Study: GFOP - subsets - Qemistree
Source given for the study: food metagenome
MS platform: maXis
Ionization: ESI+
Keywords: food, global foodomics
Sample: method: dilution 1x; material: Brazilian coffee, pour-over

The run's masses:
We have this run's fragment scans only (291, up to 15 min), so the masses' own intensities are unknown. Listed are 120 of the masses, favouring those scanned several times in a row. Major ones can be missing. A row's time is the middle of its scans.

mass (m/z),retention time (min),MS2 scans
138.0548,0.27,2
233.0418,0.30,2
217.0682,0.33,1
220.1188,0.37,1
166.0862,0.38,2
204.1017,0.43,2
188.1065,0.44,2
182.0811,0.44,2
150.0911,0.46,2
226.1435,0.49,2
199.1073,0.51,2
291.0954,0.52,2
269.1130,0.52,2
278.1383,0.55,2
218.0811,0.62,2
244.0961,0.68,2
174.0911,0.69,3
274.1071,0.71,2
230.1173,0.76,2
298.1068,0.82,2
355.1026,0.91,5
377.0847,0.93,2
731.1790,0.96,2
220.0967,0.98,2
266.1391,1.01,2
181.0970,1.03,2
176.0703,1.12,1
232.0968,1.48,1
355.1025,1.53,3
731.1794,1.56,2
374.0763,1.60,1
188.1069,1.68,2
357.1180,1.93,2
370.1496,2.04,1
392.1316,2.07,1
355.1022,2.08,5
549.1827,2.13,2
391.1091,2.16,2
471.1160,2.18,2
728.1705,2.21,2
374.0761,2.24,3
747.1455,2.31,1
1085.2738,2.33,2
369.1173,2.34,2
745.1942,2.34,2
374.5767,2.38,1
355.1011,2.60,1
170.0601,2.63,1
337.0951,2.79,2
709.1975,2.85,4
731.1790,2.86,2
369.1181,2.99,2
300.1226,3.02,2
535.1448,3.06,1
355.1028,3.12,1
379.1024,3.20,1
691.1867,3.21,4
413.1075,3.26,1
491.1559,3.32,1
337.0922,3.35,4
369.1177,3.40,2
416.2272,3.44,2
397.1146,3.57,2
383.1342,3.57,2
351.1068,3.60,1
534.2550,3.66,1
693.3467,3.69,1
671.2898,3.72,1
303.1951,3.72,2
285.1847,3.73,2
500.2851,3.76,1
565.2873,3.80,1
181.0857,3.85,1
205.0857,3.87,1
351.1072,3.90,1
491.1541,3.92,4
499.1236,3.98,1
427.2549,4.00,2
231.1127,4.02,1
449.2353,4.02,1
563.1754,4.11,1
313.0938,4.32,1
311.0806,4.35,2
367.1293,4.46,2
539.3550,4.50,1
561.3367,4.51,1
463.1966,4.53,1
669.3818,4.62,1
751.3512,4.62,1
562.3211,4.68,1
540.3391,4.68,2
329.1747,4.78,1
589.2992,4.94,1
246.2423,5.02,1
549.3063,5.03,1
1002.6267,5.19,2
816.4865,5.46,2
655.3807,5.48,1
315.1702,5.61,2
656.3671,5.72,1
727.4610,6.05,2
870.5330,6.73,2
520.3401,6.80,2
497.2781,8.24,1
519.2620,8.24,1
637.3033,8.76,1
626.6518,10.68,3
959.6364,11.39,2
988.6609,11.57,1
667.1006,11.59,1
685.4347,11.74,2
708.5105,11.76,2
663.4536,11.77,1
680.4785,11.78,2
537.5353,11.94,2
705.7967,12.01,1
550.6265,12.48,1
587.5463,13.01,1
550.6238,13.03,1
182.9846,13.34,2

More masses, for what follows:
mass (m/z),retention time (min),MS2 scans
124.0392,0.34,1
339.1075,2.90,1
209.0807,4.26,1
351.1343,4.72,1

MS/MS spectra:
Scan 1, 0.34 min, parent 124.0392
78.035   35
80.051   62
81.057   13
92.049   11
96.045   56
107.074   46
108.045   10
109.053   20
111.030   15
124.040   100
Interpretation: Likely nicotinic acid, O=C(O)c1cccnc1 (C6H5NO2, [M+H]+).

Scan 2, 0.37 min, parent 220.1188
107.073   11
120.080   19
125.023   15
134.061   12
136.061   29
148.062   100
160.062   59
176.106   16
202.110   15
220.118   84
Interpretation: [M+H]+ of C10H13N5O; a weak lead is Zeatin, CC(=CCNc1nc[nH]c2ncnc1-2)CO or something close to it. Class: Imidazopyrimidines.
Fragment ions:
176.106 C9H12N4+•
160.062 C7H6N5+
148.062 C6H6N5+
136.061 C5H6N5+
134.061 C8H8NO+
120.080 C8H10N+
107.073 C7H9N+•
Ranked candidates for C10H13N5O [M+H]+:
Zeatin, CC(=CCNc1nc[nH]c2ncnc1-2)CO, p=0.49
CC1(C)OC1CNc1ncnc2nc[nH]c12 (in silico), p=0.07
3-ethyl-1-(7H-purin-6-yl)azetidin-3-ol, CCC1(O)CN(c2ncnc3nc[nH]c23)C1, p=0.04
something else, p=0.40

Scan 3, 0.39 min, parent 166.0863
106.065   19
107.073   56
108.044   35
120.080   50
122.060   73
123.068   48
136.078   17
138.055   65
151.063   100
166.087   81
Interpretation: Ion C9H12NO2+, likely [M+H]+ of C9H11NO2; structure open.
Fragment ions:
166.087 precursor
151.063 C8H9NO2+•
138.055 C7H8NO2+
123.068 C7H9NO+•
122.060 C7H8NO+
120.080 C8H10N+
108.044 C6H6NO+
107.073 C7H9N+•
106.065 C7H8N+

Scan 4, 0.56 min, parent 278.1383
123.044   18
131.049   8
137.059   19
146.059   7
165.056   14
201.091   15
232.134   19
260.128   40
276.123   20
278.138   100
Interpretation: Ion C15H20NO4+, likely [M+H]+ of C15H19NO4; structure open.

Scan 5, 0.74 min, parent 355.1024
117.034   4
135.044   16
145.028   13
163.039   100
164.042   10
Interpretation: Putatively Chlorogenic Acid (C16H18O9, [M+H]+): O=C(C=Cc1ccc(O)c(O)c1)OC1CC(O)(C(=O)O)CC(O)C1O The isomer Cryptochlorogenic acid (O=C(C=Cc1ccc(O)c(O)c1)OC1C(O)CC(O)(C(=O)O)CC1O) fits about as well. Compound class: Organic oxygen compounds / Organooxygen compounds.
Fragment ions:
145.028 C9H5O2+
135.044 C8H7O2+
117.034 C8H5O+

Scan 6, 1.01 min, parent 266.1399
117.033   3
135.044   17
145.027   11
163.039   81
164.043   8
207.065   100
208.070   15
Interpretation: Level 3: C14H20NO4 | [M]+ | Caffeoylcholine or isomer | C[N+](C)(C)CCOC(=O)C=Cc1ccc(O)c(O)c1.
Fragment ions:
207.065 C11H11O4+
135.044 C8H7O2+
117.033 C8H5O+

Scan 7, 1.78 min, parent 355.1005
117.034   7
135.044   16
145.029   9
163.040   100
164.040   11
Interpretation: C16H18O9, seen as [M+H]+. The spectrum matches Chlorogenic Acid, O=C(C=Cc1ccc(O)c(O)c1)OC1CC(O)(C(=O)O)CC(O)C1O (MSI level 2). The spectrum does not separate it from Cryptochlorogenic acid (O=C(C=Cc1ccc(O)c(O)c1)OC1C(O)CC(O)(C(=O)O)CC1O). (Organic oxygen compounds > Organooxygen compounds).
Fragment ions:
135.044 C8H7O2+
117.034 C8H5O+

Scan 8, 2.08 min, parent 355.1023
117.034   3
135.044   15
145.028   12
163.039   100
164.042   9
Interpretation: [M+H]+, C16H18O9, O=C(C=Cc1ccc(O)c(O)c1)OC1CC(O)(C(=O)O)CC(O)C1O, Chlorogenic Acid [level 2] Ambiguous: Cryptochlorogenic acid (O=C(C=Cc1ccc(O)c(O)c1)OC1C(O)CC(O)(C(=O)O)CC1O) fits too.
Fragment ions:
145.028 C9H5O2+
135.044 C8H7O2+
117.034 C8H5O+

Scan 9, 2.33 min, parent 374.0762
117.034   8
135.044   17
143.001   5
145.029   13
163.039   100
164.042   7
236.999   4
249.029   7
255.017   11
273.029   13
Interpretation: Ion C15H15F3N3O3S+; neutral C15H14F3N3O3S, RDBE 9; structure open.

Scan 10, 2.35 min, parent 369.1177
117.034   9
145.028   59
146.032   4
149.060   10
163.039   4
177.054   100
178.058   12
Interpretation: 3-O-Feruloylquinic acid, COc1cc(C=CC(=O)OC2CC(O)(C(=O)O)CC(O)C2O)ccc1O or a close isomer (C17H20O9, [M+H]+). Class: Organooxygen compounds.
Fragment ions:
177.054 C10H9O3+
149.060 C9H9O2+
145.028 C9H5O2+
117.034 C8H5O+
Ranked candidates for C17H20O9 [M+H]+:
3-O-Feruloylquinic acid, COc1cc(C=CC(=O)OC2CC(O)(C(=O)O)CC(O)C2O)ccc1O, p=0.35
COc1ccc(C=CC(=O)OC2CC(O)(C(=O)O)CC(O)C2O)cc1O, p=0.08
4-Feruloylquinic acid, COc1cc(C=CC(=O)OC2C(O)CC(O)(C(=O)O)CC2O)ccc1O, p=0.04
something else, p=0.53

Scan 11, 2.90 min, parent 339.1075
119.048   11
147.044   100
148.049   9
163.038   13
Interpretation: [M+H]+ of C16H18O8; a weak lead is 4-P-Coumaroylquinic acid, O=C(C=Cc1ccc(O)cc1)OC1C(O)CC(O)(C(=O)O)CC1O or something close to it.
Fragment ions:
147.044 C9H7O2+

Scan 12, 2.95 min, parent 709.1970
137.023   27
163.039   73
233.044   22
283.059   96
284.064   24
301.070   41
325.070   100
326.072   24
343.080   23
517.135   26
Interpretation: Ion C32H37O18+, likely [M+H]+ of C32H36O18; structure open.
Fragment ions:
517.135 C25H25O12+
343.080 C18H15O7+
325.070 C18H13O6+
301.070 C16H13O6+
283.059 C16H11O5+
233.044 C12H9O5+
137.023 C7H5O3+

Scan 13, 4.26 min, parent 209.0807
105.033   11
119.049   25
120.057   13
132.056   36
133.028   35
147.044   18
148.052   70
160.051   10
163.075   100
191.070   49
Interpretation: Neutral formula C11H12O4 ([M+H]+); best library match 3,4-Dimethoxycinnamic acid, SMILES COc1ccc(C=CC(=O)O)cc1OC. (Phenylpropanoids and polyketides > Cinnamic acids and derivatives).
Fragment ions:
191.070 C11H11O3+
163.075 C10H11O2+
148.052 C9H8O2+•
147.044 C9H7O2+ coumaroyl acylium
133.028 C8H5O2+
132.056 C9H8O+•
120.057 C8H8O+•
119.049 C8H7O+
105.033 C7H5O+

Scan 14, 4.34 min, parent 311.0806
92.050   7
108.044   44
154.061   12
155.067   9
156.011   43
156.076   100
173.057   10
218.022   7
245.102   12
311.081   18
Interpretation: Likely Sulfadimethoxine, COc1cc(NS(=O)(=O)c2ccc(N)cc2)nc(OC)n1 (C12H14N4O4S, [M+H]+). Class: Benzene and substituted derivatives.
Fragment ions:
311.081 precursor
245.102 C12H13N4O2+
218.022 C6H8N3O4S+ (piece *S(=O)(=O)Nc1cc(OC)nc(OC)n1)
156.076 C6H10N3O2+ (piece *Nc1cc(OC)nc(OC)n1)
156.011 C6H6NO2S+ (piece *S(=O)(=O)c1ccc(N)cc1)
154.061 C6H8N3O2+ (piece *Nc1cc(OC)nc(OC)n1)
108.044 C6H6NO+
92.050 C6H6N+ (piece *c1ccc(N)cc1)
Ranked candidates for C12H14N4O4S [M+H]+:
Sulfadimethoxine, COc1cc(NS(=O)(=O)c2ccc(N)cc2)nc(OC)n1, p=0.79
sulphamoprine, COc1cc(OC)nc(NS(=O)(=O)c2ccc(N)cc2)n1, p=0.09
Sulfadoxine, COc1ncnc(NS(=O)(=O)c2ccc(N)cc2)c1OC, p=0.05
something else, p=0.07

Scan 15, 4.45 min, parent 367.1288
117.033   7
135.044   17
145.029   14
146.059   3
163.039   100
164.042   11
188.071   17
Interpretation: Level 2: N-Caffeoyltryptophan | C20H18N2O5 | [M+H]+ | O=C(C=Cc1ccc(O)c(O)c1)NC(Cc1c[nH]c2ccccc12)C(=O)O.
Fragment ions:
188.071 C11H10NO2+ (piece *C(Cc1c[nH]c2ccccc12)C(=O)O)
146.059 C9H8NO+
145.029 C9H5O2+
135.044 C8H7O2+ (piece *C=Cc1ccc(O)c(O)c1)
117.033 C8H5O+

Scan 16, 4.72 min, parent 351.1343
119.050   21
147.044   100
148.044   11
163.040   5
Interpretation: [M+H]+ of C20H18N2O4; a weak lead is O=C(C=Cc1ccc(O)cc1)NC(Cc1c[nH]c2ccccc12)C(=O)O or something close to it.
Fragment ions:
147.044 C9H7O2+
119.050 C8H7O+
Ranked candidates for C20H18N2O4 [M+H]+:
O=C(C=Cc1ccc(O)cc1)NC(Cc1c[nH]c2ccccc12)C(=O)O, p=0.35
NC(Cc1c[nH]c2ccccc12)C(=O)OC(=O)C=Cc1ccc(O)cc1, p=0.05
something else, p=0.60

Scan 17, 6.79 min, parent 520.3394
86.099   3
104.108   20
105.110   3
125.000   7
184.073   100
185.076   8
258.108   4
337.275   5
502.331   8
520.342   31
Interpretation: Level 3: LPC 18:2 | C26H50NO7P | [M+H]+.
Fragment ions:
520.342 precursor
502.331 C26H49NO6P+
337.275 C21H37O3+
184.073 C5H15NO4P+
125.000 C2H6O4P+
104.108 C5H14NO+

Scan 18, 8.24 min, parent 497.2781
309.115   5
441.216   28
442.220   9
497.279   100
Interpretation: Tentatively bis(2,4-ditert-butylphenyl) hydrogen phosphate, CC(C)(C)c1ccc(OP(=O)(O)Oc2ccc(C(C)(C)C)cc2C(C)(C)C)c(C(C)(C)C)c1 (C28H43O4P, [M+Na]+). Class: Organic phosphoric acids and derivatives. Another ion of the same compound would help confirm this.
Fragment ions:
497.279 precursor
441.216 C24H35NaO4P+

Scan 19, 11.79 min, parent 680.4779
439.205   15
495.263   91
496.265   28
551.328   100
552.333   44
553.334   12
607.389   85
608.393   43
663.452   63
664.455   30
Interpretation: Likely Tris(2,4-di-tert-butylphenyl)phosphate, CC(C)(C)c1ccc(OP(=O)(Oc2ccc(C(C)(C)C)cc2C(C)(C)C)Oc2ccc(C(C)(C)C)cc2C(C)(C)C)c(C(C)(C)C)c1 (C42H63O4P, [M+NH4]+).

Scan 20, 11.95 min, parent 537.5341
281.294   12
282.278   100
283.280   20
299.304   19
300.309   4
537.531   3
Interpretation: [M+H]+ of C34H68N2O2; a weak lead is N-[2-(hexadecanoylamino)ethyl]hexadecanamide, CCCCCCCCCCCCCCCC(=O)NCCNC(=O)CCCCCCCCCCCCCCC or something close to it. Class: Fatty Acyls. A better scan would help confirm this.
Fragment ions:
537.531 precursor
282.278 C18H36NO+
281.294 C18H37N2+

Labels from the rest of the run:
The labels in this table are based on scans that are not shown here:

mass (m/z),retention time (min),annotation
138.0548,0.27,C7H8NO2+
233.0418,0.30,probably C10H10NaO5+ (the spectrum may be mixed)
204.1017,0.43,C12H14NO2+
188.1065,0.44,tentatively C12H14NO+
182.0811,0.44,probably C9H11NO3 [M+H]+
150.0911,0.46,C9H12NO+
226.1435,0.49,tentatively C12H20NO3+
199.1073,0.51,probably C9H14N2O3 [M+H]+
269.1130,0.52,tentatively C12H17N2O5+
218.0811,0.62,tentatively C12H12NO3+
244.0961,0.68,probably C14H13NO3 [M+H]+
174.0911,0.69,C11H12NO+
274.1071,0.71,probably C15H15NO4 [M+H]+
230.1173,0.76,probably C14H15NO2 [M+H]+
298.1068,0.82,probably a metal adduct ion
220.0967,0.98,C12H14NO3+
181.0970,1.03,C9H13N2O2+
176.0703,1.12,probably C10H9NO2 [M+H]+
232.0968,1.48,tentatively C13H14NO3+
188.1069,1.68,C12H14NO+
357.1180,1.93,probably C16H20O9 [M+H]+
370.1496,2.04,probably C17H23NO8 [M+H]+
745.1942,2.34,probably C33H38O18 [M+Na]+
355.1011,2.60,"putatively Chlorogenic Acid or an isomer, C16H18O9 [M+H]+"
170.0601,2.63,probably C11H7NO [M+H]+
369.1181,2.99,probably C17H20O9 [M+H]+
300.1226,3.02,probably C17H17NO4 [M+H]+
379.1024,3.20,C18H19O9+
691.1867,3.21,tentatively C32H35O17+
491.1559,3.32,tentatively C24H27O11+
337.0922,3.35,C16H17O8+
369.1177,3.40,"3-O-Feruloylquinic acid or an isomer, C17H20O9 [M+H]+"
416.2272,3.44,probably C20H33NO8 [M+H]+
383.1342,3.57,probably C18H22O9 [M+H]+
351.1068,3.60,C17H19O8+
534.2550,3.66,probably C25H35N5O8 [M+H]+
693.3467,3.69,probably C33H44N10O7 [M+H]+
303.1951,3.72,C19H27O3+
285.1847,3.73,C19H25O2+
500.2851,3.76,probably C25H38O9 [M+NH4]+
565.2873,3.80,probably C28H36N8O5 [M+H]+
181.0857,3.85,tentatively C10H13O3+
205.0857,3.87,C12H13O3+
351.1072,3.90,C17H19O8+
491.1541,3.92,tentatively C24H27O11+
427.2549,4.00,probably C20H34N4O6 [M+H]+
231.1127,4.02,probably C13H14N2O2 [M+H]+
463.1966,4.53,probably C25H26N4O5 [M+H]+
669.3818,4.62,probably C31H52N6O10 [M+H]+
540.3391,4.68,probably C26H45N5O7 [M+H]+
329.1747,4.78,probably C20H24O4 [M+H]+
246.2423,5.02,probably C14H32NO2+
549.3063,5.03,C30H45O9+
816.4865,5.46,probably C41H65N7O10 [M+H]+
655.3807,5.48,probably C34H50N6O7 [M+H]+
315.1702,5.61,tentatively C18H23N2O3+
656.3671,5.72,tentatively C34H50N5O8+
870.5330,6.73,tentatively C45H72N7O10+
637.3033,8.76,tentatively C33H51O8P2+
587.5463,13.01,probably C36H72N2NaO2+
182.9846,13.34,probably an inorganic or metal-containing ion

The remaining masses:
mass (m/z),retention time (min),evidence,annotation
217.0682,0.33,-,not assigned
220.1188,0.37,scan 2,"tentatively Zeatin or an isomer, C10H13N5O [M+H]+"
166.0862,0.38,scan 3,probably C9H11NO2 [M+H]+
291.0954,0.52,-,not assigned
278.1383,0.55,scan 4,probably C15H19NO4 [M+H]+
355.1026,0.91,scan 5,"putatively Chlorogenic Acid or an isomer, C16H18O9 [M+H]+"
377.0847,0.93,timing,probably [M+Na]+ of the molecule that gives 355.1026 (putatively Chlorogenic Acid or an isomer)
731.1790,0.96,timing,probably [2M+Na]+ of the molecule that gives 355.1026 (putatively Chlorogenic Acid or an isomer)
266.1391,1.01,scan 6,"tentatively Caffeoylcholine or an isomer, C14H20NO4 [M]+"
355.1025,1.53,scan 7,"putatively Chlorogenic Acid or an isomer, C16H18O9 [M+H]+"
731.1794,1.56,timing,probably [2M+Na]+ of the molecule that gives 355.1025 (putatively Chlorogenic Acid or an isomer)
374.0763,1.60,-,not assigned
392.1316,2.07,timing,probably [M+Na]+ of the molecule that gives 370.1496 (C17H23NO8)
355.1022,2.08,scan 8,"putatively Chlorogenic Acid or an isomer, C16H18O9 [M+H]+"
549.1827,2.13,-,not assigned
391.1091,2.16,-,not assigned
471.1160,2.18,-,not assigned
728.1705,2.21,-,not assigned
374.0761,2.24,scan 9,C15H15F3N3O3S+
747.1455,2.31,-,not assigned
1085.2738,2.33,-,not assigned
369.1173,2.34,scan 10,"3-O-Feruloylquinic acid or an isomer, C17H20O9 [M+H]+"
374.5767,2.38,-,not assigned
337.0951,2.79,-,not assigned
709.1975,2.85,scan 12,probably C32H36O18 [M+H]+
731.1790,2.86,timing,probably [M+Na]+ of the molecule that gives 709.1975 (C32H36O18)
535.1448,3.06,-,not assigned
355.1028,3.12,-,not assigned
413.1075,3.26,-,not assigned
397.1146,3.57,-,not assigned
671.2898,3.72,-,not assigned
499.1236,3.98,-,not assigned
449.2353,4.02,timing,probably [M+Na]+ of the molecule that gives 427.2549 (C20H34N4O6)
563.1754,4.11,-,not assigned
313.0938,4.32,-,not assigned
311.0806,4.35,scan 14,"likely Sulfadimethoxine, C12H14N4O4S [M+H]+, often an added standard"
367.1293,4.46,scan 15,"putatively N-Caffeoyltryptophan, C20H18N2O5 [M+H]+"
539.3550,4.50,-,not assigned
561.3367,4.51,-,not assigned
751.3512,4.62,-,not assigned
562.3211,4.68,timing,probably [M+Na]+ of the molecule that gives 540.3391 (C26H45N5O7)
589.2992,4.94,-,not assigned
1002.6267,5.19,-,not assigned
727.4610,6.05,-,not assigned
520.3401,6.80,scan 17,"LPC 18:2, C26H50NO7P [M+H]+"
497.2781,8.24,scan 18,"tentatively bis(2,4-ditert-butylphenyl) hydrogen phosphate, C28H43O4P [M+Na]+, usually a lab contaminant"
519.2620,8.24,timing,"probably [M+2Na-H]+ of the molecule that gives 497.2781 (C28H43O4P), usually a lab contaminant"
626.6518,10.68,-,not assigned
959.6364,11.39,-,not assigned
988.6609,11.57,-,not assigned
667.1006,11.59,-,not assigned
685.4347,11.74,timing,"probably [M+Na]+ of the molecule that gives 680.4785 (likely Tris(2,4-di-tert-butylphenyl)phosphate), usually a lab contaminant"
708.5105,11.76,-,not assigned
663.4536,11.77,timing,"probably [M+H]+ of the molecule that gives 680.4785 (likely Tris(2,4-di-tert-butylphenyl)phosphate), usually a lab contaminant"
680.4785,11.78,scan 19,"likely Tris(2,4-di-tert-butylphenyl)phosphate, C42H63O4P [M+NH4]+, usually a lab contaminant"
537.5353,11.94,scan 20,"tentatively N-[2-(hexadecanoylamino)ethyl]hexadecanamide or an isomer, C34H68N2O2 [M+H]+, usually a lab contaminant"
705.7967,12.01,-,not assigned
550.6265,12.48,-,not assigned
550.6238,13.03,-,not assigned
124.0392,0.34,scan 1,"likely nicotinic acid, C6H5NO2 [M+H]+"
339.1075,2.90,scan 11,"tentatively 4-P-Coumaroylquinic acid or an isomer, C16H18O8 [M+H]+"
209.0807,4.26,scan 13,"putatively 3,4-Dimethoxycinnamic acid, C11H12O4 [M+H]+"
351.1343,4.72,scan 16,"tentatively O=C(C=Cc1ccc(O)cc1)NC(Cc1c[nH]c2ccccc12)C(=O)O or an isomer, C20H18N2O4 [M+H]+"

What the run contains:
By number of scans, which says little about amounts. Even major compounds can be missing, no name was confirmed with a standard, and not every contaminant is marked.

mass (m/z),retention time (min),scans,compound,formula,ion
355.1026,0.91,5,putatively Chlorogenic Acid or an isomer,C16H18O9,[M+H]+
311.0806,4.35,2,"likely Sulfadimethoxine, often an added standard",C12H14N4O4S,[M+H]+
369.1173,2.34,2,3-O-Feruloylquinic acid or an isomer,C17H20O9,[M+H]+
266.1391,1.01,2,tentatively Caffeoylcholine or an isomer,C14H20NO4,[M]+
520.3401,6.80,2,LPC 18:2,C26H50NO7P,[M+H]+
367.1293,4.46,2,putatively N-Caffeoyltryptophan,C20H18N2O5,[M+H]+
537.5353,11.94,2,"tentatively N-[2-(hexadecanoylamino)ethyl]hexadecanamide or an isomer, usually a lab contaminant",C34H68N2O2,[M+H]+
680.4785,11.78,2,"likely Tris(2,4-di-tert-butylphenyl)phosphate, usually a lab contaminant",C42H63O4P,[M+NH4]+
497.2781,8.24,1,"tentatively bis(2,4-ditert-butylphenyl) hydrogen phosphate, usually a lab contaminant",C28H43O4P,[M+Na]+
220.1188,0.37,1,tentatively Zeatin or an isomer,C10H13N5O,[M+H]+
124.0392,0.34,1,likely nicotinic acid,C6H5NO2,[M+H]+
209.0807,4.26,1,"putatively 3,4-Dimethoxycinnamic acid",C11H12O4,[M+H]+
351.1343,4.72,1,tentatively O=C(C=Cc1ccc(O)cc1)NC(Cc1c[nH]c2ccccc12)C(=O)O or an isomer,C20H18N2O4,[M+H]+
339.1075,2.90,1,tentatively 4-P-Coumaroylquinic acid or an isomer,C16H18O8,[M+H]+